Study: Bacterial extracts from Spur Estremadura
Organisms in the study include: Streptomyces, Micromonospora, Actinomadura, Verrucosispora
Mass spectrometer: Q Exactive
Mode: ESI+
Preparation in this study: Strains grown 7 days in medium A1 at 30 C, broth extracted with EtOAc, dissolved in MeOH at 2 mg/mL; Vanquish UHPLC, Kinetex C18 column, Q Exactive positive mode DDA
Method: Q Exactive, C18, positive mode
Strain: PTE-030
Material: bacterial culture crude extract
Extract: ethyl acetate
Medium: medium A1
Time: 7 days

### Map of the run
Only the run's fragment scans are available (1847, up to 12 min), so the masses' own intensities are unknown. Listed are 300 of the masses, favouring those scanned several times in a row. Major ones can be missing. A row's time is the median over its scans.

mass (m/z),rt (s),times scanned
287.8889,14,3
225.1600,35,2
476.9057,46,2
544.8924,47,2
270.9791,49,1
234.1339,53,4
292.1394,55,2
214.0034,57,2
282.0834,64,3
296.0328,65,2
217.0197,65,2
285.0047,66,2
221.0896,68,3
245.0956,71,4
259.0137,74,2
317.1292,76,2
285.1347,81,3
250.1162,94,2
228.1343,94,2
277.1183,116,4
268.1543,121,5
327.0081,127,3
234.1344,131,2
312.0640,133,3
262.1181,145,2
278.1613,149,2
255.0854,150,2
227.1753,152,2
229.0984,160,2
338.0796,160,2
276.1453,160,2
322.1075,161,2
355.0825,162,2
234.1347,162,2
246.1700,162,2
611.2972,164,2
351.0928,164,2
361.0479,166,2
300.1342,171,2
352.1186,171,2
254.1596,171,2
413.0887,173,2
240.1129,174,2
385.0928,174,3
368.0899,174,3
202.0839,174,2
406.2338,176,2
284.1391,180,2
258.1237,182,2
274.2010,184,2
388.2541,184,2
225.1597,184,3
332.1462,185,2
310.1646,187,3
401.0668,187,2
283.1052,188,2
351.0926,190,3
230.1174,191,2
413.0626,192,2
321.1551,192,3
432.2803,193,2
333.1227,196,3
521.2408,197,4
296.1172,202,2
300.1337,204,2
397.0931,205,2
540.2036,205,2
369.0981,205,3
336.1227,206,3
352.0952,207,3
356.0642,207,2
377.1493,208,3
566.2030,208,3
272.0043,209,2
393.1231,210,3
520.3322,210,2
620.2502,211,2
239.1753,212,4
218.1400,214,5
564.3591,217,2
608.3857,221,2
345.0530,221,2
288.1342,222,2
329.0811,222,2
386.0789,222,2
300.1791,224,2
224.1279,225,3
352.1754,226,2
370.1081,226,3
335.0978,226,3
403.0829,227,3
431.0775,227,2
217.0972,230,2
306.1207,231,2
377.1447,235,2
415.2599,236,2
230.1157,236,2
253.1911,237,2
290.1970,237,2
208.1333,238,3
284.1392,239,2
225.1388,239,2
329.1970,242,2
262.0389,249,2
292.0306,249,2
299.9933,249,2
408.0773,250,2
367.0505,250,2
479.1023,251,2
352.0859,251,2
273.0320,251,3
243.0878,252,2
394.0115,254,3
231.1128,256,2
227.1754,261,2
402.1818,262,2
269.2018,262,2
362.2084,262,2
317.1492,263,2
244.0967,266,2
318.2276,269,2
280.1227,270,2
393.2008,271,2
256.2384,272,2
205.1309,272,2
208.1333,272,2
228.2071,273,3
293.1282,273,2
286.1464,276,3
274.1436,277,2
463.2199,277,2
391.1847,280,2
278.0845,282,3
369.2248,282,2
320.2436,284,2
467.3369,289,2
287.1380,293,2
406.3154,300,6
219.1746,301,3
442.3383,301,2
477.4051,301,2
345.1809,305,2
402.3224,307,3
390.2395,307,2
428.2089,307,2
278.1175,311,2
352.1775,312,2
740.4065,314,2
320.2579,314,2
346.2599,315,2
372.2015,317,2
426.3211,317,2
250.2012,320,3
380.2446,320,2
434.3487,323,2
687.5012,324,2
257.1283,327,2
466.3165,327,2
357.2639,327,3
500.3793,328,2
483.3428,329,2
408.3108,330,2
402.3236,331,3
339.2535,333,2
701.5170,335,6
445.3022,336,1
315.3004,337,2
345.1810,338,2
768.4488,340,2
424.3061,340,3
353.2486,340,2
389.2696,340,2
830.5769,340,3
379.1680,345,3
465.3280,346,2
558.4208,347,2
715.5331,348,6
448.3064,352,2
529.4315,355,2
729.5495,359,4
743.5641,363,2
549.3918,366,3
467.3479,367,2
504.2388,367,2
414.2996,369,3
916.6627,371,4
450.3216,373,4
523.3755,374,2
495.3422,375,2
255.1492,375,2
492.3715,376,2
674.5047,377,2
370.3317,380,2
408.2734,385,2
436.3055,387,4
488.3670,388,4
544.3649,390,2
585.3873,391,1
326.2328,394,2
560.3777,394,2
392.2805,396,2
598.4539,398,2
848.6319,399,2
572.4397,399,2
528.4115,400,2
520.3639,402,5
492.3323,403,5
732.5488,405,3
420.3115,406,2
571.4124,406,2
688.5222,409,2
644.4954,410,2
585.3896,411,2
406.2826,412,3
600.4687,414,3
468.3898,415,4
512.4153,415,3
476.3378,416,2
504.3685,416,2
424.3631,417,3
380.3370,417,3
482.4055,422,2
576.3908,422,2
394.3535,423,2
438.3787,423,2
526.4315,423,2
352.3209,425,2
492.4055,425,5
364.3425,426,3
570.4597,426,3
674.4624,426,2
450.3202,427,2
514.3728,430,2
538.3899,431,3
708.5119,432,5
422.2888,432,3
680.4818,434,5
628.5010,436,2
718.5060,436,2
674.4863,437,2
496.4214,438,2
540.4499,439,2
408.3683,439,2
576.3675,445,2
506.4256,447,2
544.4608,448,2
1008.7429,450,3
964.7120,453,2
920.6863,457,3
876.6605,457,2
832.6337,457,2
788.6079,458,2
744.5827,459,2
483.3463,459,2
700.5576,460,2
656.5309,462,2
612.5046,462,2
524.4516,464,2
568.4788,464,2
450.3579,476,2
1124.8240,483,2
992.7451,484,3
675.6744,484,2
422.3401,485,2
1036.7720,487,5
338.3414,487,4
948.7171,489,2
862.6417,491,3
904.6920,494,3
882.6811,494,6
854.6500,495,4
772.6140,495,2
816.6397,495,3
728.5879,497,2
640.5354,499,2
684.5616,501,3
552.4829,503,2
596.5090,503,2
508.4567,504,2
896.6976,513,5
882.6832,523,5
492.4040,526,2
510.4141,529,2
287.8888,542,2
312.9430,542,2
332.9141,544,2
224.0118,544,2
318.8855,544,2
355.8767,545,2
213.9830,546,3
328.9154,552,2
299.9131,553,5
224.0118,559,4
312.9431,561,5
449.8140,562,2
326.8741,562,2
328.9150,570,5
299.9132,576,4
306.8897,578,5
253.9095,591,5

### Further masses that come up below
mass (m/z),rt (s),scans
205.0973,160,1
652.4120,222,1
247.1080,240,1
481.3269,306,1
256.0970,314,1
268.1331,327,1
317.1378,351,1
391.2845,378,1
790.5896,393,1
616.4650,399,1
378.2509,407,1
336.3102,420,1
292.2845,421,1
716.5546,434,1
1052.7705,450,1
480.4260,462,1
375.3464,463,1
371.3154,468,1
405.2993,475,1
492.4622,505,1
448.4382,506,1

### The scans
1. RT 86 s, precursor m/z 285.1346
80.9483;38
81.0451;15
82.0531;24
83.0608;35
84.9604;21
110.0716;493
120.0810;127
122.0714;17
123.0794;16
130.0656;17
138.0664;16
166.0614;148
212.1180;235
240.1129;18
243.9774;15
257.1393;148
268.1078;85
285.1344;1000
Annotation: [M+H]+ of C15H16N4O2; probably CYCLO(-HIS-PHE), O=C1NC(Cc2cnc[nH]2)C(=O)NC1Cc1ccccc1 or a near isomer. Confidence 0.71. Likely class: Carboxylic acids and derivatives.
Peak formulas, by exact mass:
- 83.0608: C4H7N2+
- 110.0716: C5H8N3+
- 120.0810: C8H10N+
- 166.0614: C7H8N3O2+
- 212.1180: C13H14N3+ loss of C2H3NO2
- 257.1393: C14H17N4O+ loss of CO
- 268.1078: C15H14N3O2+ loss of NH3
- 285.1344: C15H17N4O2+ (precursor)

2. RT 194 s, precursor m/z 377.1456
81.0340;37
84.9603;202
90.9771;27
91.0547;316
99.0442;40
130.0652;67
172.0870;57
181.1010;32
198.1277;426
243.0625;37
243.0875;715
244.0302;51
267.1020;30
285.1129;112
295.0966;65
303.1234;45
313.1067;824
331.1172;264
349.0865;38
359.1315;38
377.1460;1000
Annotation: Tentatively Riboflavin, Cc1cc2nc3c(=O)[nH]c(=O)nc-3n(CC(O)C(O)C(O)CO)c2cc1C or a related isomer (C17H20N4O6, [M+H]+). Confidence 0.68. Likely class: Pteridines and derivatives.
Peak formulas, by exact mass:
- 81.0340: C5H5O+
- 91.0547: C7H7+
- 99.0442: C5H7O2+
- 130.0652: C9H8N+
- 172.0870: C10H10N3+
- 198.1277: C14H16N+
- 243.0625: C9H11N2O6+
- 313.1067: C16H15N3O4+•
- 331.1172: C16H17N3O5+•
- 377.1460: C17H21N4O6+ (precursor)
Ranked candidates for C17H20N4O6 [M+H]+:
- Riboflavin, Cc1cc2nc3c(=O)[nH]c(=O)nc-3n(CC(O)C(O)C(O)CO)c2cc1C 0.47
- Cc1cc2nc(-c3nnco3)c(=O)n(CC(O)C(O)C(O)CO)c2cc1C 0.10
- Cc1cc2nc3[nH]c(=O)n(CC(O)C(O)C(O)CO)c(=O)c3nc2cc1C 0.09
- Cc1cccc2c1nc1c(=O)n(C)c(=O)nc-1n2CC(O)C(O)C(O)CO 0.06
- Cc1cc(CC(O)C(O)C(O)CO)c2nc3[nH]c(=O)[nH]c(=O)c3nc2c1C 0.04
- none of these 0.24

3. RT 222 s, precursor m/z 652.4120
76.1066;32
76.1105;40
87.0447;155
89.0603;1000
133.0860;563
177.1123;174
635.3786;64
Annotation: Likely HO-PEG14-OH, OCCOCCOCCOCCOCCOCCOCCOCCOCCOCCOCCOCCOCCOCCO (C28H58O15, [M+NH4]+). Confidence 0.85. Likely class: Organooxygen compounds.
Peak formulas, by exact mass:
- 87.0447: C4H7O2+
- 89.0603: C4H9O2+ (*CCOCCO)
- 133.0860: C6H13O3+ (*CCOCCOCCO)
- 177.1123: C8H17O4+ (*CCOCCOCCOCCO)
Ranked candidates for C28H58O15 [M+NH4]+:
- HO-PEG14-OH, OCCOCCOCCOCCOCCOCCOCCOCCOCCOCCOCCOCCOCCOCCO 0.85
- none of these 0.15

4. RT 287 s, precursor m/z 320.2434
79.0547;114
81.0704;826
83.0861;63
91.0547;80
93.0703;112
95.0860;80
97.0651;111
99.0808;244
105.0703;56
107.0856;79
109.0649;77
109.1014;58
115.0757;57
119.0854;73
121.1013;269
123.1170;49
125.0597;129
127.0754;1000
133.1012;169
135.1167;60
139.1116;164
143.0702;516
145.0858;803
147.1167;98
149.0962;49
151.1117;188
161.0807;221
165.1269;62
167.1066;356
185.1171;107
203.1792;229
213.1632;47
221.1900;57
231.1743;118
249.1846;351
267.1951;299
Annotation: Tentatively the lipid FA 16:1;O3 (C16H30O5, [M+NH4]+). Confidence 0.78.
Peak formulas, by exact mass:
- 79.0547: C6H7+
- 81.0704: C6H9+
- 83.0861: C6H11+
- 91.0547: C7H7+
- 93.0703: C7H9+
- 95.0860: C7H11+
- 97.0651: C6H9O+
- 99.0808: C6H11O+
- 105.0703: C8H9+
- 107.0856: C8H11+
- 109.0649: C7H9O+
- 109.1014: C8H13+
- 115.0757: C6H11O2+
- 119.0854: C9H11+
- 121.1013: C9H13+
- 123.1170: C9H15+
- 125.0597: C7H9O2+
- 127.0754: C7H11O2+
- 133.1012: C10H13+
- 135.1167: C10H15+
- 139.1116: C9H15O+
- 143.0702: C7H11O3+
- 145.0858: C7H13O3+
- 147.1167: C11H15+
- 149.0962: C10H13O+
- 151.1117: C10H15O+
- 161.0807: C7H13O4+
- 165.1269: C11H17O+
- 167.1066: C10H15O2+
- 203.1792: C15H23+
- 221.1900: C15H25O+
- 231.1743: C16H23O+
- 249.1846: C16H25O2+
- 267.1951: C16H27O3+ loss of 2 H2O + NH3

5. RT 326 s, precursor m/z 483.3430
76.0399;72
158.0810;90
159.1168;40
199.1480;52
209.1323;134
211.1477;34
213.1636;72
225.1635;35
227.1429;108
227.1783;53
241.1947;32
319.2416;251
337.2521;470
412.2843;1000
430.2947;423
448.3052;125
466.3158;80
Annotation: C26H43NO6, [M+NH4]+: glycocholic acid or an isomer (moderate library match). C12CC(O)CCC1(C)C1CC(O)C3(C)C(C(C)CCC(=O)NCC(=O)O)CCC3C1C(O)C2. Compound class: Lipids and lipid-like molecules > Steroids and steroid derivatives.
Peak formulas, by exact mass:
- 76.0399: C2H6NO2+
- 158.0810: C7H12NO3+
- 159.1168: C12H15+
- 199.1480: C15H19+
- 209.1323: C16H17+
- 211.1477: C16H19+
- 213.1636: C16H21+
- 225.1635: C17H21+
- 227.1429: C16H19O+
- 227.1783: C17H23+
- 241.1947: C18H25+
- 319.2416: C24H31+
- 337.2521: C24H33O+
- 412.2843: C26H38NO3+
- 430.2947: C26H40NO4+ loss of 2 H2O + NH3

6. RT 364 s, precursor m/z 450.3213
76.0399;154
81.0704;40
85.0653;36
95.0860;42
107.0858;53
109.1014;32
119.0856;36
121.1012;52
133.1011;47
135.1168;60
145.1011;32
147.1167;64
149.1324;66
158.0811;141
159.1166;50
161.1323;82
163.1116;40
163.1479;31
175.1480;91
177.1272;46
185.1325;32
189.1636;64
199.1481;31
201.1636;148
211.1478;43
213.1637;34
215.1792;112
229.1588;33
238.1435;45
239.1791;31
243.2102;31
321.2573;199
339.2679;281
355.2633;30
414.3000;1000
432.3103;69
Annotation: C26H43NO5, seen as [M+H]+. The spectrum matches Glycoursodeoxycholic acid, CC(CCC(=O)NCC(=O)O)C1CCC2C3C(O)CC4CC(O)CCC4(C)C3CCC12C (MSI level 2). The isomer glycodeoxycholic acid (CC(CCC(=O)NCC(=O)O)C1CCC2C3CCC4CC(O)CCC4(C)C3CC(O)C12C) fits about as well. (Lipids and lipid-like molecules / Steroids and steroid derivatives).
Peak formulas, by exact mass:
- 76.0399: C2H6NO2+
- 81.0704: C6H9+
- 85.0653: C5H9O+
- 95.0860: C7H11+
- 107.0858: C8H11+
- 109.1014: C8H13+
- 119.0856: C9H11+
- 121.1012: C9H13+
- 133.1011: C10H13+
- 135.1168: C10H15+
- 145.1011: C11H13+
- 147.1167: C11H15+
- 149.1324: C11H17+
- 158.0811: C7H12NO3+
- 159.1166: C12H15+
- 161.1323: C12H17+
- 163.1116: C11H15O+
- 163.1479: C12H19+
- 175.1480: C13H19+
- 177.1272: C12H17O+
- 185.1325: C14H17+
- 189.1636: C14H21+
- 199.1481: C15H19+
- 201.1636: C15H21+
- 211.1478: C16H19+
- 213.1637: C16H21+
- 215.1792: C16H23+
- 229.1588: C16H21O+
- 238.1435: C13H20NO3+
- 239.1791: C18H23+
- 243.2102: C18H27+
- 321.2573: C24H33+
- 339.2679: C24H35O+
- 414.3000: C26H40NO3+ loss of 2 H2O
- 432.3103: C26H42NO4+ loss of H2O

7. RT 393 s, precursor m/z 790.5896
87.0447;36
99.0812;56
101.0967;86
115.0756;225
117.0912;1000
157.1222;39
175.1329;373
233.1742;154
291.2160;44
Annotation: Likely CC(O)COC(C)COC(C)COC(C)COC(C)COC(C)COC(C)COC(C)COC(C)COC(C)COC(C)COC(C)COC(C)CO (C39H80O14, [M+NH4]+). Confidence 0.76. Likely class: Organooxygen compounds.
Peak formulas, by exact mass:
- 99.0812: C6H11O+
- 101.0967: C6H13O+
- 115.0756: C6H11O2+
- 117.0912: C6H13O2+
- 175.1329: C9H19O3+
- 233.1742: C12H25O4+
- 291.2160: C15H31O5+
Ranked candidates for C39H80O14 [M+NH4]+:
- CC(O)COC(C)COC(C)COC(C)COC(C)COC(C)COC(C)COC(C)COC(C)COC(C)COC(C)COC(C)COC(C)CO 0.76
- none of these 0.24

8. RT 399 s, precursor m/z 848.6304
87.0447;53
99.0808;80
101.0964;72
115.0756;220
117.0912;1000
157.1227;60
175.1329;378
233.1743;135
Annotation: Likely CC(O)COC(C)COC(C)COC(C)COC(C)COC(C)COC(C)COC(C)COC(C)COC(C)COC(C)COC(C)COC(C)COC(C)CO (C42H86O15, [M+NH4]+). Confidence 0.78. Likely class: Organooxygen compounds.
Peak formulas, by exact mass:
- 87.0447: C4H7O2+
- 99.0808: C6H11O+
- 101.0964: C6H13O+
- 115.0756: C6H11O2+
- 117.0912: C6H13O2+
- 157.1227: C9H17O2+
- 175.1329: C9H19O3+
- 233.1743: C12H25O4+
Ranked candidates for C42H86O15 [M+NH4]+:
- CC(O)COC(C)COC(C)COC(C)COC(C)COC(C)COC(C)COC(C)COC(C)COC(C)COC(C)COC(C)COC(C)COC(C)CO 0.78
- none of these 0.22

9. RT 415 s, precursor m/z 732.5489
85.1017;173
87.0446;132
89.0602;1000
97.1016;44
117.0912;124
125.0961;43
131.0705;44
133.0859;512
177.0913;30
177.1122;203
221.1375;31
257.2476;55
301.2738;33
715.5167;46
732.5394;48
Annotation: Tentatively CCCCCCCCCCCCOCCOCCOCCOCCOCCOCCOCCOCCOCCOCCOCCOCCO or a related isomer (C36H74O13, [M+NH4]+). Confidence 0.54. Likely class: Organooxygen compounds.
Peak formulas, by exact mass:
- 85.1017: C6H13+
- 87.0446: C4H7O2+
- 89.0602: C4H9O2+
- 97.1016: C7H13+
- 117.0912: C6H13O2+
- 125.0961: C8H13O+
- 131.0705: C6H11O3+
- 133.0859: C6H13O3+
- 177.1122: C8H17O4+
- 257.2476: C16H33O2+
- 715.5167: C36H75O13+ loss of NH3
- 732.5394: C36H78NO13+ (precursor)

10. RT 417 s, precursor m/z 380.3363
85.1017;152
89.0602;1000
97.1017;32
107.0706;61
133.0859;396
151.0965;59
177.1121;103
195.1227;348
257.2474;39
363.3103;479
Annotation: [M+NH4]+ of C20H42O5; probably 3,6,9,12-Tetraoxatetracosan-1-ol, CCCCCCCCCCCCOCCOCCOCCOCCO or a near isomer. Confidence 0.73. Likely class: Organooxygen compounds.
Peak formulas, by exact mass:
- 85.1017: C6H13+
- 107.0706: C4H11O3+
- 151.0965: C6H15O4+
- 195.1227: C8H19O5+
- 363.3103: C20H43O5+ loss of NH3

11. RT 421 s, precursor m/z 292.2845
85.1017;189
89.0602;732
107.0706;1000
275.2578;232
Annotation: Tentatively 2-(2-dodecoxyethoxy)ethanol, CCCCCCCCCCCCOCCOCCO or a related isomer (C16H34O3, [M+NH4]+). Confidence 0.54. Likely class: Organooxygen compounds.
Peak formulas, by exact mass:
- 85.1017: C6H13+
- 107.0706: C4H11O3+
- 275.2578: C16H35O3+ loss of NH3

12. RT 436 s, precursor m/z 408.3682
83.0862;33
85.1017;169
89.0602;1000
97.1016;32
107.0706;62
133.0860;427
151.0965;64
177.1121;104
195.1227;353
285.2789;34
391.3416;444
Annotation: Tentatively 2-[2-[2-(2-tetradecoxyethoxy)ethoxy]ethoxy]ethanol, CCCCCCCCCCCCCCOCCOCCOCCOCCO or a related isomer (C22H46O5, [M+NH4]+). Confidence 0.69. Likely class: Organooxygen compounds.
Peak formulas, by exact mass:
- 85.1017: C6H13+
- 107.0706: C4H11O3+
- 151.0965: C6H15O4+
- 195.1227: C8H19O5+
- 391.3416: C22H47O5+ loss of NH3

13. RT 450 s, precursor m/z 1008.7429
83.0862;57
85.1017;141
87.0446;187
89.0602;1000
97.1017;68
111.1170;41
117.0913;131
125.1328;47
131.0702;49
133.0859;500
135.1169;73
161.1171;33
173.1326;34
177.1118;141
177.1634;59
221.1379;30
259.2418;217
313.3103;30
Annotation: Tentatively CCCCCCCCCCCCCCCCOCCOCCOCCOCCOCCOCCOCCOCCOCCOCCOCCOCCOCCOCCOCCOCCOCCO or a related isomer (C50H102O18, [M+NH4]+). Confidence 0.55.
Peak formulas, by exact mass:
- 83.0862: C6H11+
- 85.1017: C6H13+
- 87.0446: C4H7O2+
- 89.0602: C4H9O2+
- 97.1017: C7H13+
- 111.1170: C8H15+
- 117.0913: C6H13O2+
- 125.1328: C9H17+
- 131.0702: C6H11O3+
- 133.0859: C6H13O3+
- 135.1169: C10H15+
- 177.1118: C8H17O4+
- 177.1634: C13H21+
- 259.2418: C19H31+

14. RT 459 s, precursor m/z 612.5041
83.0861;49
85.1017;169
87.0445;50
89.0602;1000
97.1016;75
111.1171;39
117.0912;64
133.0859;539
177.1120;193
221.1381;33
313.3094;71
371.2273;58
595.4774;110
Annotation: Tentatively CCCCCCCCCCCCCCCCOCCOCCOCCOCCOCCOCCOCCOCCO or a related isomer (C32H66O9, [M+NH4]+). Confidence 0.54. Likely class: Organooxygen compounds.
Peak formulas, by exact mass:
- 83.0861: C6H11+
- 85.1017: C6H13+
- 87.0445: C4H7O2+
- 97.1016: C7H13+
- 117.0912: C6H13O2+
- 313.3094: C20H41O2+
- 371.2273: C16H35O9+
- 595.4774: C32H67O9+ loss of NH3

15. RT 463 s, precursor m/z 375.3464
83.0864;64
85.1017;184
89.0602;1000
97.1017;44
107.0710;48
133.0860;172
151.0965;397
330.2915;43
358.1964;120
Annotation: Tentatively 2-[2-(2-hexadecoxyethoxy)ethoxy]ethanol, CCCCCCCCCCCCCCCCOCCOCCOCCO or a related isomer (C22H46O4, [M+H]+). Confidence 0.70. Likely class: Organooxygen compounds.
Peak formulas, by exact mass:
- 83.0864: C6H11+
- 85.1017: C6H13+
- 97.1017: C7H13+
- 107.0710: C4H11O3+
- 151.0965: C6H15O4+

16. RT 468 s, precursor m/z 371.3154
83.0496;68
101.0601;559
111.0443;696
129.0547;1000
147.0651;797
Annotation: [M+H]+ of Di(2-ethylhexyl) adipate (C22H42O4); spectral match. C(CCCC(=O)OCC(CC)CCCC)C(=O)OCC(CC)CCCC A positional isomer or stereoisomer could give the same spectrum. Class: Lipids and lipid-like molecules > Fatty Acyls.
Peak formulas, by exact mass:
- 83.0496: C5H7O+
- 101.0601: C5H9O2+
- 111.0443: C6H7O2+
- 129.0547: C6H9O3+
- 147.0651: C6H11O4+

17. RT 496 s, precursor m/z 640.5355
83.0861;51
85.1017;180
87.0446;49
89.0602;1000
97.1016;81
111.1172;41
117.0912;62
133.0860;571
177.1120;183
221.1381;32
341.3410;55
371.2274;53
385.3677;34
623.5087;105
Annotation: Tentatively CCCCCCCCCCCCCCCCCCOCCOCCOCCOCCOCCOCCOCCOCCO or a related isomer (C34H70O9, [M+NH4]+). Confidence 0.63. Likely class: Organooxygen compounds.
Peak formulas, by exact mass:
- 83.0861: C6H11+
- 85.1017: C6H13+
- 87.0446: C4H7O2+
- 97.1016: C7H13+
- 111.1172: C8H15+
- 117.0912: C6H13O2+
- 341.3410: C22H45O2+
- 371.2274: C16H35O9+
- 623.5087: C34H71O9+ loss of NH3

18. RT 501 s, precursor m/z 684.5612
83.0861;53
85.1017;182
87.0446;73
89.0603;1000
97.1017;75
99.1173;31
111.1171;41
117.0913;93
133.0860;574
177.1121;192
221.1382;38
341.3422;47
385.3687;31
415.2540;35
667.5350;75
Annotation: Tentatively CCCCCCCCCCCCCCCCCCOCCOCCOCCOCCOCCOCCOCCOCCOCCO or a related isomer (C36H74O10, [M+NH4]+). Confidence 0.54. Likely class: Organooxygen compounds.
Peak formulas, by exact mass:
- 83.0861: C6H11+
- 85.1017: C6H13+
- 87.0446: C4H7O2+
- 97.1017: C7H13+
- 111.1171: C8H15+
- 117.0913: C6H13O2+
- 341.3422: C22H45O2+
- 667.5350: C36H75O10+ loss of NH3

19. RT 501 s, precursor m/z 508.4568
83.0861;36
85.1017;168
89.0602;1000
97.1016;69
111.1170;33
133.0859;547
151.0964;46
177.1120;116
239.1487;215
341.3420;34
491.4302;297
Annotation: Tentatively 2-[2-[2-[2-(2-octadecoxyethoxy)ethoxy]ethoxy]ethoxy]ethanol, CCCCCCCCCCCCCCCCCCOCCOCCOCCOCCOCCO or a related isomer (C28H58O6, [M+NH4]+). Confidence 0.60. Likely class: Organooxygen compounds.
Peak formulas, by exact mass:
- 85.1017: C6H13+
- 97.1016: C7H13+
- 151.0964: C6H15O4+
- 239.1487: C10H23O6+
- 491.4302: C28H59O6+ loss of NH3

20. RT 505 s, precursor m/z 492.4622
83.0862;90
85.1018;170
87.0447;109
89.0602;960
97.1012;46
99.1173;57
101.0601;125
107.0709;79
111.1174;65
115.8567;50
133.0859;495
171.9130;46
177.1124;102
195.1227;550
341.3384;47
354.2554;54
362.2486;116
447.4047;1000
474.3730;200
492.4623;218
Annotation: Tentatively 2-[2-[2-(2-icosoxyethoxy)ethoxy]ethoxy]ethanol, CCCCCCCCCCCCCCCCCCCCOCCOCCOCCOCCO or a related isomer (C28H58O5, [M+NH4]+). Confidence 0.51.
Peak formulas, by exact mass:
- 83.0862: C6H11+
- 85.1018: C6H13+
- 87.0447: C4H7O2+
- 97.1012: C7H13+
- 99.1173: C7H15+
- 101.0601: C5H9O2+
- 107.0709: C4H11O3+
- 111.1174: C8H15+
- 195.1227: C8H19O5+
- 447.4047: C26H55O5+ loss of C2H7N
- 492.4623: C28H62NO5+ (precursor)

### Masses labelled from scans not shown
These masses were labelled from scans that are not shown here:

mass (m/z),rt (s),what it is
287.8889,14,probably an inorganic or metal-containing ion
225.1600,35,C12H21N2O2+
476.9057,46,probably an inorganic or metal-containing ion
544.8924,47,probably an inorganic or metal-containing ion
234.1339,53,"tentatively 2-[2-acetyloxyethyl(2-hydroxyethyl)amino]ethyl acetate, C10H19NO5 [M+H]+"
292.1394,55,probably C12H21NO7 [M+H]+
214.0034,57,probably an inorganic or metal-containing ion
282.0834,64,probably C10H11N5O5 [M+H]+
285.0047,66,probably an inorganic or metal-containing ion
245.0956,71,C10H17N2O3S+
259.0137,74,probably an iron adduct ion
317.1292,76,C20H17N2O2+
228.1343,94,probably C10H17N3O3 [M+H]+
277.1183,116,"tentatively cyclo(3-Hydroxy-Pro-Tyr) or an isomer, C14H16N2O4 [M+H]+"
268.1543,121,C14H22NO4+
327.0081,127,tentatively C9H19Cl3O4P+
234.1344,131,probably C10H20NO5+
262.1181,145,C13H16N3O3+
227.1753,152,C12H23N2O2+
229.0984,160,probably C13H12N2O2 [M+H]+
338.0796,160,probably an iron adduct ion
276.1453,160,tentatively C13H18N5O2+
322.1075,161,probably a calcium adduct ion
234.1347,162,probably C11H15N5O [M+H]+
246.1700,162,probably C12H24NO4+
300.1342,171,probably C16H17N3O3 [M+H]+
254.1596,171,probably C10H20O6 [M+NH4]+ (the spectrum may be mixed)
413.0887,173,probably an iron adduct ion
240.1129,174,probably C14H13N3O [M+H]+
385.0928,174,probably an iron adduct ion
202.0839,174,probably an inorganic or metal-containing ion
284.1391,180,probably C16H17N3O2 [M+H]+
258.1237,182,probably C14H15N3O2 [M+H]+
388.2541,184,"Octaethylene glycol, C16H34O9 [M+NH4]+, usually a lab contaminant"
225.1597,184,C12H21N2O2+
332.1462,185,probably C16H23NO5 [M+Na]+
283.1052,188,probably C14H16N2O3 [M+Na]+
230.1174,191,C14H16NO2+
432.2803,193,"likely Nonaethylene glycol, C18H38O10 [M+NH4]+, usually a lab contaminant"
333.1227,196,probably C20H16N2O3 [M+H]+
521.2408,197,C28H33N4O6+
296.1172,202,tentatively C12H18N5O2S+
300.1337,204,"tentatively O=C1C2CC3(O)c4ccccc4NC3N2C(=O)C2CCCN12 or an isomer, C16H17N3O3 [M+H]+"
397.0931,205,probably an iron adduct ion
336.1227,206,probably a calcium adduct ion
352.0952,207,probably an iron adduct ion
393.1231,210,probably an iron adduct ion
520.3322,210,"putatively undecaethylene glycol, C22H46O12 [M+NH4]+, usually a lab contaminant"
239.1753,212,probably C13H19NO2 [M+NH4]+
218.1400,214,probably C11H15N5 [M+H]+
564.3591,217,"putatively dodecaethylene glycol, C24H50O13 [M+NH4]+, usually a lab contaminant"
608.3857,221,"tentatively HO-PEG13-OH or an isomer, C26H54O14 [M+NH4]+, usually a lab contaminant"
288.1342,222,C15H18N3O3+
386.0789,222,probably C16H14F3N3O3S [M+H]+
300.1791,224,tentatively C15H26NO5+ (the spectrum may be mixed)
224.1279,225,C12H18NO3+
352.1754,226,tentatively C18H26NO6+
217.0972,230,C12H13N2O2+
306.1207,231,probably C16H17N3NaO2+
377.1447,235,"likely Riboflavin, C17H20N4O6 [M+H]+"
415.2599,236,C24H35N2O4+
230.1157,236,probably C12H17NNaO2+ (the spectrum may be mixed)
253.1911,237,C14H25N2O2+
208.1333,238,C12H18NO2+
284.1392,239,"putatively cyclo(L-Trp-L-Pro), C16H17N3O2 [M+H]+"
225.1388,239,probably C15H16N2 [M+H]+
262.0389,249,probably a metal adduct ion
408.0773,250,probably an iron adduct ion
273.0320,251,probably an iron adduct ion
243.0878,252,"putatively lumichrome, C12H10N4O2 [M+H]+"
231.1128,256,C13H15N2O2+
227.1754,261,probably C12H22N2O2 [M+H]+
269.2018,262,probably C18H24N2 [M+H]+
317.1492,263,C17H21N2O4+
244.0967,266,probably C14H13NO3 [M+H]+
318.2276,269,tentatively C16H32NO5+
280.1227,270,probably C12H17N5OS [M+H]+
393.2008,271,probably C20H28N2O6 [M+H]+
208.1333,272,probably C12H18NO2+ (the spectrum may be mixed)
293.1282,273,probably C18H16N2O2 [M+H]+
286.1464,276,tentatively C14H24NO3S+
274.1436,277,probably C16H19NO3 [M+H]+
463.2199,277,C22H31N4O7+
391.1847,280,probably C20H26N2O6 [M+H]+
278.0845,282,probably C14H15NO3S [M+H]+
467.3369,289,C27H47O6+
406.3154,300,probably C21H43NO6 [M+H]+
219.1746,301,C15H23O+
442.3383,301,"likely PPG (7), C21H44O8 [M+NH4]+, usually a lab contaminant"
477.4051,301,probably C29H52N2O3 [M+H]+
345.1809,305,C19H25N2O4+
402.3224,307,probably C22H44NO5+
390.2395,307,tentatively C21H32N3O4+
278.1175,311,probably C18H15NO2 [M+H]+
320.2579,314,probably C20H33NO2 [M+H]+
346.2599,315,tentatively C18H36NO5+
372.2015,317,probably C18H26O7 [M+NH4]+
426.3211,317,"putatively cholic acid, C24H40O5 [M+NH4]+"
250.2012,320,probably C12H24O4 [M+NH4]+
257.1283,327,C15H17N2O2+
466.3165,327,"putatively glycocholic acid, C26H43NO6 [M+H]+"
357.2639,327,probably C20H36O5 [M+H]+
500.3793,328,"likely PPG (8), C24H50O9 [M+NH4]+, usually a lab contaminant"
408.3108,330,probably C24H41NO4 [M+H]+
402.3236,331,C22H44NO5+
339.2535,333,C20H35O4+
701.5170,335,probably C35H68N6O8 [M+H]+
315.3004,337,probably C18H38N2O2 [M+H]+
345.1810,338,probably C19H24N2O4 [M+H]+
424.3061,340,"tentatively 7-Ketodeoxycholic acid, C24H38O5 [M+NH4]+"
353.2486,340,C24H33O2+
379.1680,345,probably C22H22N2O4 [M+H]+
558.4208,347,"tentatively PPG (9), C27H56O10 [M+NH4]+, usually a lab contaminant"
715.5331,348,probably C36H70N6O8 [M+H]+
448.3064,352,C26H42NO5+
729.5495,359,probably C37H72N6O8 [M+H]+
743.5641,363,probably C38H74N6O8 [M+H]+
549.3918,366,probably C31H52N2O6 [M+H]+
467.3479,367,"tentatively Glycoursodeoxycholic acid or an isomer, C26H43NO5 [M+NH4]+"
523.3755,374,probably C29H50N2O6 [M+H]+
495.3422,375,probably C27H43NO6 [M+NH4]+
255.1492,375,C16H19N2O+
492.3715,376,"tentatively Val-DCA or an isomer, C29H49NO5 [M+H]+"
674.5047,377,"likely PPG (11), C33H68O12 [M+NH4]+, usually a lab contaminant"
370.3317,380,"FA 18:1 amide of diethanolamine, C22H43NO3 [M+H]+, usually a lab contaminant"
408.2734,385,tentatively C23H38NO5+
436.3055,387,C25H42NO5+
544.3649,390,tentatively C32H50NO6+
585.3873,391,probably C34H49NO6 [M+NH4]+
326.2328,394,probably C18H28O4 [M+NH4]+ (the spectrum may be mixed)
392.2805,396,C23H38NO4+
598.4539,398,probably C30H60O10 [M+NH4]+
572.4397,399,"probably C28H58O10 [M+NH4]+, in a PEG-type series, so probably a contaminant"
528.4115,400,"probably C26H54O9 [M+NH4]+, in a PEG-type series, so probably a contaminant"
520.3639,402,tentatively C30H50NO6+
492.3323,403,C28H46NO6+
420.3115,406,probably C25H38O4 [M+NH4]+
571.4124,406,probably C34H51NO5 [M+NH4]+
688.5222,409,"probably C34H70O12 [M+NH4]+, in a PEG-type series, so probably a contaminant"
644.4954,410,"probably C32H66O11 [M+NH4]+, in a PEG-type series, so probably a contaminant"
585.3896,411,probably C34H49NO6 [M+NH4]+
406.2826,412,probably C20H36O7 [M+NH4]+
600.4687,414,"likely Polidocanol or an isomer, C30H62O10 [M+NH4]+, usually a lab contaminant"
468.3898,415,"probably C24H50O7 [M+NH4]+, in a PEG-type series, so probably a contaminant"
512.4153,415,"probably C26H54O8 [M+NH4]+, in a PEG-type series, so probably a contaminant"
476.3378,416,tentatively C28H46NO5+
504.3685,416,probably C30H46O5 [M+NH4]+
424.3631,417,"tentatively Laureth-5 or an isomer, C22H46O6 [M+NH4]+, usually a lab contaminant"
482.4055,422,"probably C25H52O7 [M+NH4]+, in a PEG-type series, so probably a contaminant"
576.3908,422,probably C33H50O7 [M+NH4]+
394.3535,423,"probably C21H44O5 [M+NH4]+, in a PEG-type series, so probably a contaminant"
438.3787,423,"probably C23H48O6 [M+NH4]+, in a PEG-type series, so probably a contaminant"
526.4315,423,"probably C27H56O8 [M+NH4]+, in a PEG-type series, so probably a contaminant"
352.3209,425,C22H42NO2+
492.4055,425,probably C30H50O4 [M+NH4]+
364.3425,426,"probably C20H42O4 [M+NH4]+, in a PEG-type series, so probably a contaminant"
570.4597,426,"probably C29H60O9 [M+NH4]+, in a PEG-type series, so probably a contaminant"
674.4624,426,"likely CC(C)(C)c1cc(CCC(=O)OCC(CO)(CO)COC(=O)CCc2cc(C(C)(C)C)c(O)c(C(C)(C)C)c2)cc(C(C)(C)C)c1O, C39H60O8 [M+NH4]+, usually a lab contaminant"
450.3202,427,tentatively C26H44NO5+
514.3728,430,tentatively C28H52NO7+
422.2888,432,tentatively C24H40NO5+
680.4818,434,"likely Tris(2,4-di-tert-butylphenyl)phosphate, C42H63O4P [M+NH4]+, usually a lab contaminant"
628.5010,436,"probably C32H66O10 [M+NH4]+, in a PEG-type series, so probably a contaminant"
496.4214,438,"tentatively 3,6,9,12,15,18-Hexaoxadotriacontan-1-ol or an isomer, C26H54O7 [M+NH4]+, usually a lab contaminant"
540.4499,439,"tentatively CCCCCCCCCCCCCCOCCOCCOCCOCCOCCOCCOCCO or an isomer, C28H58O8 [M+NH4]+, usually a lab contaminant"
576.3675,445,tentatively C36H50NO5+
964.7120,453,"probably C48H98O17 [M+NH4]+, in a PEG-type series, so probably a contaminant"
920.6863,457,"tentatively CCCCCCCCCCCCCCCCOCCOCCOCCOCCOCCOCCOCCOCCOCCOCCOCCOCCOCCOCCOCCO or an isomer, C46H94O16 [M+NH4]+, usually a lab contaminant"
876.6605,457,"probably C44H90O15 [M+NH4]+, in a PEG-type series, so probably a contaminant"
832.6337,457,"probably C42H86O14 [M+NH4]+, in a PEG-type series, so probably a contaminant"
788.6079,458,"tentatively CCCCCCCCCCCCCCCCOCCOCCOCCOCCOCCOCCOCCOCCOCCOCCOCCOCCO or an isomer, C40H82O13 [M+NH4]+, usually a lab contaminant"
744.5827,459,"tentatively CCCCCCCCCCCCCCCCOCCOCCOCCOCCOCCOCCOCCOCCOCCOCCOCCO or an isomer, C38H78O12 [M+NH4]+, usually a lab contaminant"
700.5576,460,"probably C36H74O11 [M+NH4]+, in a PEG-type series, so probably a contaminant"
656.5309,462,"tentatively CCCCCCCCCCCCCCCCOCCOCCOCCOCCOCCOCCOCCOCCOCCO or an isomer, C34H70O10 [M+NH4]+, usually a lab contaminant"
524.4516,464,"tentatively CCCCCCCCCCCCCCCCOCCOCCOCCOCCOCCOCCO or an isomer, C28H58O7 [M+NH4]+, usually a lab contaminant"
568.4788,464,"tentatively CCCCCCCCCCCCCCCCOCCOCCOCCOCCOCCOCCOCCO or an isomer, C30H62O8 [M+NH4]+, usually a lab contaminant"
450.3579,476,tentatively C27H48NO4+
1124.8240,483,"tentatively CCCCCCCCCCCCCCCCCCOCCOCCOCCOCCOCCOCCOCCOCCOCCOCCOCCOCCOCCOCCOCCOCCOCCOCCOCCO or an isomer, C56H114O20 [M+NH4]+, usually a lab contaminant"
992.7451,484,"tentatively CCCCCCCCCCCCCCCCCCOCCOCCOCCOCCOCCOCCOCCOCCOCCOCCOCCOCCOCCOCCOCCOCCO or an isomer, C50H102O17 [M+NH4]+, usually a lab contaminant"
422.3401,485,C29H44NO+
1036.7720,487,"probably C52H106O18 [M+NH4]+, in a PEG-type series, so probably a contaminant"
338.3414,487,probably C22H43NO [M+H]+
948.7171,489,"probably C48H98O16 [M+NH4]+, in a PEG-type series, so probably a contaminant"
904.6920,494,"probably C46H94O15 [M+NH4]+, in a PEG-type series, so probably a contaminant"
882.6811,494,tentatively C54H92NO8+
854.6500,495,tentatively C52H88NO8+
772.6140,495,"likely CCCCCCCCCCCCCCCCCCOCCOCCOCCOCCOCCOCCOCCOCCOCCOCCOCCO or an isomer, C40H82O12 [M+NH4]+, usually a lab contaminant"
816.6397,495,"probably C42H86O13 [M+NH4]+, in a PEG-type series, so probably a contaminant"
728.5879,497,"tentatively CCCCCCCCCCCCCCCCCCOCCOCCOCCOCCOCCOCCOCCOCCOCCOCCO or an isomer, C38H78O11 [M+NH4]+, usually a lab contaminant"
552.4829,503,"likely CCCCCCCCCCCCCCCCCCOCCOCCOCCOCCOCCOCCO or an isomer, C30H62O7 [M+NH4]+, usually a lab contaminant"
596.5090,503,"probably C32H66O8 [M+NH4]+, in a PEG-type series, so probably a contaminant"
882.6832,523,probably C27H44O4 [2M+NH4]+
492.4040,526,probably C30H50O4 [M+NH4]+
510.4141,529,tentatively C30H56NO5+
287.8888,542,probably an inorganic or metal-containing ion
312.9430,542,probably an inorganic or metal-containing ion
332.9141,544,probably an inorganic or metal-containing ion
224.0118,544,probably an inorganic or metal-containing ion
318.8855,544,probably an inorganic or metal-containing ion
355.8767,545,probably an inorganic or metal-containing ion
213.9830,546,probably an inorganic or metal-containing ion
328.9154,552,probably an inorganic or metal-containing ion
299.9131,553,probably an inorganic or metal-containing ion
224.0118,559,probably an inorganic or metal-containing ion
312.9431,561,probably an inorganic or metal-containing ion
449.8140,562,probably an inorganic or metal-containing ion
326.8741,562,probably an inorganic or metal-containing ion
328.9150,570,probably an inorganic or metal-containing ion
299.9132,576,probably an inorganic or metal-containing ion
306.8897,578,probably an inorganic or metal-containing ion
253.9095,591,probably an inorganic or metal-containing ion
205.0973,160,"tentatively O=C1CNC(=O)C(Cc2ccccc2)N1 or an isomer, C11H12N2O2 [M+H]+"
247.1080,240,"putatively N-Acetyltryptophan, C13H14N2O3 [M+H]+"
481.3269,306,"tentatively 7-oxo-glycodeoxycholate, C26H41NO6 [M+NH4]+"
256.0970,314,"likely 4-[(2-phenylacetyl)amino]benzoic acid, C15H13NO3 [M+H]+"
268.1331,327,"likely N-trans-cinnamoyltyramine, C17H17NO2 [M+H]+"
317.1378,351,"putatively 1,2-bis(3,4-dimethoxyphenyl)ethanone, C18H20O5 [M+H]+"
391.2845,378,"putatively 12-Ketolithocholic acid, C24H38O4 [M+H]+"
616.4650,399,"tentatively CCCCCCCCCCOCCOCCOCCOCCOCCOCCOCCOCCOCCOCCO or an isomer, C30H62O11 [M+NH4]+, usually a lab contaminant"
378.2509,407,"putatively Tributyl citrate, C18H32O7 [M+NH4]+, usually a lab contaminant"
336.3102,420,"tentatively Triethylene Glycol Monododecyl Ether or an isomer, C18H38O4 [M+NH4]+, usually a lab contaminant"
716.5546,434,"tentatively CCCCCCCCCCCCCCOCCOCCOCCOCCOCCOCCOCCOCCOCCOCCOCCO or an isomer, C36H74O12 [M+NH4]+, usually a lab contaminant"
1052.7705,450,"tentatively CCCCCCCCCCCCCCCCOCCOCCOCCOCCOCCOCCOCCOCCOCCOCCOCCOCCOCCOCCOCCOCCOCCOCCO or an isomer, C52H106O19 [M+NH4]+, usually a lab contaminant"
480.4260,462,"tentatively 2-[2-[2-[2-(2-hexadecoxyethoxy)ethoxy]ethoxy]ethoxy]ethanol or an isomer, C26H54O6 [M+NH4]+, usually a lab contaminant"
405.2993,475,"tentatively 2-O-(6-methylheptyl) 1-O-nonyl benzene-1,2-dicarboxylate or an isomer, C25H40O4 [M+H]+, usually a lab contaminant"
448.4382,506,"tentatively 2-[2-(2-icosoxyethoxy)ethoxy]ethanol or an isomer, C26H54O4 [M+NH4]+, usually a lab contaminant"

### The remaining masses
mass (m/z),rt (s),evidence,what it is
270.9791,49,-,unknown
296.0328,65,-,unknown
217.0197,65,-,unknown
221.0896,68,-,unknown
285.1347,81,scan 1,"likely CYCLO(-HIS-PHE) or an isomer, C15H16N4O2 [M+H]+"
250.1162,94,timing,probably [M+Na]+ of the molecule that gives 228.1343 (C10H17N3O3)
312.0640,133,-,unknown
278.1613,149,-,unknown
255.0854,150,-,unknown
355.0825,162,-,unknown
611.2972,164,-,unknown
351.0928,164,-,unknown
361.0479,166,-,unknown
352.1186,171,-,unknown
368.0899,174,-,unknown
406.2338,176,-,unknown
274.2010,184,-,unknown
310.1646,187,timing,probably [M+H]+ of the molecule that gives 332.1462 (C16H23NO5)
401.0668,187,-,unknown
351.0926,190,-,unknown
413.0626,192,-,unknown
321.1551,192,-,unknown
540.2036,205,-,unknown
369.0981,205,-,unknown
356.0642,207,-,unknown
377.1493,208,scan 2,"tentatively Riboflavin or an isomer, C17H20N4O6 [M+H]+"
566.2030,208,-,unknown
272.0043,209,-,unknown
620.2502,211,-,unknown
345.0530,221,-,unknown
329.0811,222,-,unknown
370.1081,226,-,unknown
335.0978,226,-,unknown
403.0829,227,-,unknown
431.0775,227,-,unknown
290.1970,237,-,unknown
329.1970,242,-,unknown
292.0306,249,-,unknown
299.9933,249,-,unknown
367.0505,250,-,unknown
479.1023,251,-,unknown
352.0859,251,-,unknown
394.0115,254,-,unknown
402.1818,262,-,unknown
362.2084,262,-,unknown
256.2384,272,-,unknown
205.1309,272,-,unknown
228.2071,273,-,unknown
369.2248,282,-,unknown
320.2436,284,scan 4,"tentatively FA 16:1;O3, C16H30O5 [M+NH4]+"
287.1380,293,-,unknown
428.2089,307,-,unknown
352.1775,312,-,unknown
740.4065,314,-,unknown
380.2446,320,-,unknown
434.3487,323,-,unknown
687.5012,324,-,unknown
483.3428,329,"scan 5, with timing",probably [M+NH4]+ of the molecule that gives 466.3165 (putatively glycocholic acid)
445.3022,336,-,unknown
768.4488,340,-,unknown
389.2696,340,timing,probably [M+H-H2O]+ of the molecule that gives 424.3061 (tentatively 7-Ketodeoxycholic acid)
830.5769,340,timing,probably [2M+NH4]+ of the molecule that gives 424.3061 (tentatively 7-Ketodeoxycholic acid)
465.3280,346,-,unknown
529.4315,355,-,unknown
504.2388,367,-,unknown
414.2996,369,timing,probably [M+H-2H2O]+ of the molecule that gives 450.3216 (putatively Glycoursodeoxycholic acid or an isomer)
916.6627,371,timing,probably [2M+NH4]+ of the molecule that gives 450.3216 (putatively Glycoursodeoxycholic acid or an isomer)
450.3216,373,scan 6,"putatively Glycoursodeoxycholic acid or an isomer, C26H43NO5 [M+H]+"
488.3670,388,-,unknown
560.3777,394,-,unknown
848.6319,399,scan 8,"likely CC(O)COC(C)COC(C)COC(C)COC(C)COC(C)COC(C)COC(C)COC(C)COC(C)COC(C)COC(C)COC(C)COC(C)CO, C42H86O15 [M+NH4]+, usually a lab contaminant"
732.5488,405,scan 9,"tentatively CCCCCCCCCCCCOCCOCCOCCOCCOCCOCCOCCOCCOCCOCCOCCOCCO or an isomer, C36H74O13 [M+NH4]+, usually a lab contaminant"
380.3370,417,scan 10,"likely 3,6,9,12-Tetraoxatetracosan-1-ol or an isomer, C20H42O5 [M+NH4]+, usually a lab contaminant"
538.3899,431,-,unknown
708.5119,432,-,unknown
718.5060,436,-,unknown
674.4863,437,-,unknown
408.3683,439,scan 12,"tentatively 2-[2-[2-(2-tetradecoxyethoxy)ethoxy]ethoxy]ethanol or an isomer, C22H46O5 [M+NH4]+, usually a lab contaminant"
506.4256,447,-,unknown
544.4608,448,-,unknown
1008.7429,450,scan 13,"tentatively CCCCCCCCCCCCCCCCOCCOCCOCCOCCOCCOCCOCCOCCOCCOCCOCCOCCOCCOCCOCCOCCOCCO or an isomer, C50H102O18 [M+NH4]+, usually a lab contaminant"
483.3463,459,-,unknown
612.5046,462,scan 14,"tentatively CCCCCCCCCCCCCCCCOCCOCCOCCOCCOCCOCCOCCOCCO or an isomer, C32H66O9 [M+NH4]+, usually a lab contaminant"
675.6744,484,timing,probably [2M+H]+ of the molecule that gives 338.3414 (C22H43NO)
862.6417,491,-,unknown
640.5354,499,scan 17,"tentatively CCCCCCCCCCCCCCCCCCOCCOCCOCCOCCOCCOCCOCCOCCO or an isomer, C34H70O9 [M+NH4]+, usually a lab contaminant"
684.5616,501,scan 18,"tentatively CCCCCCCCCCCCCCCCCCOCCOCCOCCOCCOCCOCCOCCOCCOCCO or an isomer, C36H74O10 [M+NH4]+, usually a lab contaminant"
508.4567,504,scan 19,"tentatively 2-[2-[2-[2-(2-octadecoxyethoxy)ethoxy]ethoxy]ethoxy]ethanol or an isomer, C28H58O6 [M+NH4]+, usually a lab contaminant"
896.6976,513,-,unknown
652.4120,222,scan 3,"likely HO-PEG14-OH, C28H58O15 [M+NH4]+, usually a lab contaminant"
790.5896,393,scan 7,"likely CC(O)COC(C)COC(C)COC(C)COC(C)COC(C)COC(C)COC(C)COC(C)COC(C)COC(C)COC(C)COC(C)CO, C39H80O14 [M+NH4]+, usually a lab contaminant"
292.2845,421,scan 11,"tentatively 2-(2-dodecoxyethoxy)ethanol or an isomer, C16H34O3 [M+NH4]+, usually a lab contaminant"
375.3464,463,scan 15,"tentatively 2-[2-(2-hexadecoxyethoxy)ethoxy]ethanol or an isomer, C22H46O4 [M+H]+, usually a lab contaminant"
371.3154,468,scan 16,"putatively Di(2-ethylhexyl) adipate, C22H42O4 [M+H]+, usually a lab contaminant"
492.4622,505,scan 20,"tentatively 2-[2-[2-(2-icosoxyethoxy)ethoxy]ethoxy]ethanol or an isomer, C28H58O5 [M+NH4]+, usually a lab contaminant"

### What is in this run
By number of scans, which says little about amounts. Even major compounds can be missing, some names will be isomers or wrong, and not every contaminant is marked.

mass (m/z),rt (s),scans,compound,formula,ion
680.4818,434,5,"likely Tris(2,4-di-tert-butylphenyl)phosphate, usually a lab contaminant",C42H63O4P,[M+NH4]+
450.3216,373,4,putatively Glycoursodeoxycholic acid or an isomer,C26H43NO5,[M+H]+
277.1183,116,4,tentatively cyclo(3-Hydroxy-Pro-Tyr) or an isomer,C14H16N2O4,[M+H]+
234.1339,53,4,tentatively 2-[2-acetyloxyethyl(2-hydroxyethyl)amino]ethyl acetate,C10H19NO5,[M+H]+
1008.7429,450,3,"tentatively CCCCCCCCCCCCCCCCOCCOCCOCCOCCOCCOCCOCCOCCOCCOCCOCCOCCOCCOCCOCCOCCOCCO or an isomer, usually a lab contaminant",C50H102O18,[M+NH4]+
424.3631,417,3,"tentatively Laureth-5 or an isomer, usually a lab contaminant",C22H46O6,[M+NH4]+
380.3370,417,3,"likely 3,6,9,12-Tetraoxatetracosan-1-ol or an isomer, usually a lab contaminant",C20H42O5,[M+NH4]+
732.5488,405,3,"tentatively CCCCCCCCCCCCOCCOCCOCCOCCOCCOCCOCCOCCOCCOCCOCCOCCO or an isomer, usually a lab contaminant",C36H74O13,[M+NH4]+
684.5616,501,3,"tentatively CCCCCCCCCCCCCCCCCCOCCOCCOCCOCCOCCOCCOCCOCCOCCO or an isomer, usually a lab contaminant",C36H74O10,[M+NH4]+
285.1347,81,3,likely CYCLO(-HIS-PHE) or an isomer,C15H16N4O2,[M+H]+
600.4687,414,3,"likely Polidocanol or an isomer, usually a lab contaminant",C30H62O10,[M+NH4]+
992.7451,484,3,"tentatively CCCCCCCCCCCCCCCCCCOCCOCCOCCOCCOCCOCCOCCOCCOCCOCCOCCOCCOCCOCCOCCOCCO or an isomer, usually a lab contaminant",C50H102O17,[M+NH4]+
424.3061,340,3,tentatively 7-Ketodeoxycholic acid,C24H38O5,[M+NH4]+
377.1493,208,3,tentatively Riboflavin or an isomer,C17H20N4O6,[M+H]+
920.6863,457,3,"tentatively CCCCCCCCCCCCCCCCOCCOCCOCCOCCOCCOCCOCCOCCOCCOCCOCCOCCOCCOCCOCCO or an isomer, usually a lab contaminant",C46H94O16,[M+NH4]+
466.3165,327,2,putatively glycocholic acid,C26H43NO6,[M+H]+
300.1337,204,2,tentatively O=C1C2CC3(O)c4ccccc4NC3N2C(=O)C2CCCN12 or an isomer,C16H17N3O3,[M+H]+
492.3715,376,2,tentatively Val-DCA or an isomer,C29H49NO5,[M+H]+
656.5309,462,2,"tentatively CCCCCCCCCCCCCCCCOCCOCCOCCOCCOCCOCCOCCOCCOCCO or an isomer, usually a lab contaminant",C34H70O10,[M+NH4]+
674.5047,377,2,"likely PPG (11), usually a lab contaminant",C33H68O12,[M+NH4]+
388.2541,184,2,"Octaethylene glycol, usually a lab contaminant",C16H34O9,[M+NH4]+
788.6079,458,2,"tentatively CCCCCCCCCCCCCCCCOCCOCCOCCOCCOCCOCCOCCOCCOCCOCCOCCOCCO or an isomer, usually a lab contaminant",C40H82O13,[M+NH4]+
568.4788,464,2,"tentatively CCCCCCCCCCCCCCCCOCCOCCOCCOCCOCCOCCOCCO or an isomer, usually a lab contaminant",C30H62O8,[M+NH4]+
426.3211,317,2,putatively cholic acid,C24H40O5,[M+NH4]+
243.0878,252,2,putatively lumichrome,C12H10N4O2,[M+H]+
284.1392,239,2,putatively cyclo(L-Trp-L-Pro),C16H17N3O2,[M+H]+
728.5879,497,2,"tentatively CCCCCCCCCCCCCCCCCCOCCOCCOCCOCCOCCOCCOCCOCCOCCOCCO or an isomer, usually a lab contaminant",C38H78O11,[M+NH4]+
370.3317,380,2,"FA 18:1 amide of diethanolamine, usually a lab contaminant",C22H43NO3,[M+H]+
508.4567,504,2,"tentatively 2-[2-[2-[2-(2-octadecoxyethoxy)ethoxy]ethoxy]ethoxy]ethanol or an isomer, usually a lab contaminant",C28H58O6,[M+NH4]+
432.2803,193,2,"likely Nonaethylene glycol, usually a lab contaminant",C18H38O10,[M+NH4]+
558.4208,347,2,"tentatively PPG (9), usually a lab contaminant",C27H56O10,[M+NH4]+
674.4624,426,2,"likely CC(C)(C)c1cc(CCC(=O)OCC(CO)(CO)COC(=O)CCc2cc(C(C)(C)C)c(O)c(C(C)(C)C)c2)cc(C(C)(C)C)c1O, usually a lab contaminant",C39H60O8,[M+NH4]+
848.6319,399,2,"likely CC(O)COC(C)COC(C)COC(C)COC(C)COC(C)COC(C)COC(C)COC(C)COC(C)COC(C)COC(C)COC(C)COC(C)CO, usually a lab contaminant",C42H86O15,[M+NH4]+
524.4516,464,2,"tentatively CCCCCCCCCCCCCCCCOCCOCCOCCOCCOCCOCCO or an isomer, usually a lab contaminant",C28H58O7,[M+NH4]+
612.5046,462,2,"tentatively CCCCCCCCCCCCCCCCOCCOCCOCCOCCOCCOCCOCCOCCO or an isomer, usually a lab contaminant",C32H66O9,[M+NH4]+
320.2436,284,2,tentatively FA 16:1;O3,C16H30O5,[M+NH4]+
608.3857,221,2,"tentatively HO-PEG13-OH or an isomer, usually a lab contaminant",C26H54O14,[M+NH4]+
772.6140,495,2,"likely CCCCCCCCCCCCCCCCCCOCCOCCOCCOCCOCCOCCOCCOCCOCCOCCOCCO or an isomer, usually a lab contaminant",C40H82O12,[M+NH4]+
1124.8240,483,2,"tentatively CCCCCCCCCCCCCCCCCCOCCOCCOCCOCCOCCOCCOCCOCCOCCOCCOCCOCCOCCOCCOCCOCCOCCOCCOCCO or an isomer, usually a lab contaminant",C56H114O20,[M+NH4]+
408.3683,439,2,"tentatively 2-[2-[2-(2-tetradecoxyethoxy)ethoxy]ethoxy]ethanol or an isomer, usually a lab contaminant",C22H46O5,[M+NH4]+
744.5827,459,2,"tentatively CCCCCCCCCCCCCCCCOCCOCCOCCOCCOCCOCCOCCOCCOCCOCCOCCO or an isomer, usually a lab contaminant",C38H78O12,[M+NH4]+
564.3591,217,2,"putatively dodecaethylene glycol, usually a lab contaminant",C24H50O13,[M+NH4]+
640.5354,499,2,"tentatively CCCCCCCCCCCCCCCCCCOCCOCCOCCOCCOCCOCCOCCOCCO or an isomer, usually a lab contaminant",C34H70O9,[M+NH4]+
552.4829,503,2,"likely CCCCCCCCCCCCCCCCCCOCCOCCOCCOCCOCCOCCO or an isomer, usually a lab contaminant",C30H62O7,[M+NH4]+
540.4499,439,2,"tentatively CCCCCCCCCCCCCCOCCOCCOCCOCCOCCOCCOCCO or an isomer, usually a lab contaminant",C28H58O8,[M+NH4]+
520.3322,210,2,"putatively undecaethylene glycol, usually a lab contaminant",C22H46O12,[M+NH4]+
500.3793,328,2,"likely PPG (8), usually a lab contaminant",C24H50O9,[M+NH4]+
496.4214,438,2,"tentatively 3,6,9,12,15,18-Hexaoxadotriacontan-1-ol or an isomer, usually a lab contaminant",C26H54O7,[M+NH4]+
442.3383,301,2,"likely PPG (7), usually a lab contaminant",C21H44O8,[M+NH4]+
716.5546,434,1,"tentatively CCCCCCCCCCCCCCOCCOCCOCCOCCOCCOCCOCCOCCOCCOCCOCCO or an isomer, usually a lab contaminant",C36H74O12,[M+NH4]+
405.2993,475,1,"tentatively 2-O-(6-methylheptyl) 1-O-nonyl benzene-1,2-dicarboxylate or an isomer, usually a lab contaminant",C25H40O4,[M+H]+
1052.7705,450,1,"tentatively CCCCCCCCCCCCCCCCOCCOCCOCCOCCOCCOCCOCCOCCOCCOCCOCCOCCOCCOCCOCCOCCOCCOCCO or an isomer, usually a lab contaminant",C52H106O19,[M+NH4]+
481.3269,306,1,tentatively 7-oxo-glycodeoxycholate,C26H41NO6,[M+NH4]+
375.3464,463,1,"tentatively 2-[2-(2-hexadecoxyethoxy)ethoxy]ethanol or an isomer, usually a lab contaminant",C22H46O4,[M+H]+
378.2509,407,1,"putatively Tributyl citrate, usually a lab contaminant",C18H32O7,[M+NH4]+
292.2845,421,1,"tentatively 2-(2-dodecoxyethoxy)ethanol or an isomer, usually a lab contaminant",C16H34O3,[M+NH4]+
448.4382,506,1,"tentatively 2-[2-(2-icosoxyethoxy)ethoxy]ethanol or an isomer, usually a lab contaminant",C26H54O4,[M+NH4]+
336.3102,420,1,"tentatively Triethylene Glycol Monododecyl Ether or an isomer, usually a lab contaminant",C18H38O4,[M+NH4]+
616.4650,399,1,"tentatively CCCCCCCCCCOCCOCCOCCOCCOCCOCCOCCOCCOCCOCCO or an isomer, usually a lab contaminant",C30H62O11,[M+NH4]+
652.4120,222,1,"likely HO-PEG14-OH, usually a lab contaminant",C28H58O15,[M+NH4]+
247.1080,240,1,putatively N-Acetyltryptophan,C13H14N2O3,[M+H]+
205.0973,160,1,tentatively O=C1CNC(=O)C(Cc2ccccc2)N1 or an isomer,C11H12N2O2,[M+H]+
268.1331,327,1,likely N-trans-cinnamoyltyramine,C17H17NO2,[M+H]+
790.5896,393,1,"likely CC(O)COC(C)COC(C)COC(C)COC(C)COC(C)COC(C)COC(C)COC(C)COC(C)COC(C)COC(C)COC(C)CO, usually a lab contaminant",C39H80O14,[M+NH4]+
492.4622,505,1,"tentatively 2-[2-[2-(2-icosoxyethoxy)ethoxy]ethoxy]ethanol or an isomer, usually a lab contaminant",C28H58O5,[M+NH4]+
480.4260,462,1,"tentatively 2-[2-[2-[2-(2-hexadecoxyethoxy)ethoxy]ethoxy]ethoxy]ethanol or an isomer, usually a lab contaminant",C26H54O6,[M+NH4]+
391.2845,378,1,putatively 12-Ketolithocholic acid,C24H38O4,[M+H]+
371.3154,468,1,"putatively Di(2-ethylhexyl) adipate, usually a lab contaminant",C22H42O4,[M+H]+
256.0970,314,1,likely 4-[(2-phenylacetyl)amino]benzoic acid,C15H13NO3,[M+H]+
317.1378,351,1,"putatively 1,2-bis(3,4-dimethoxyphenyl)ethanone",C18H20O5,[M+H]+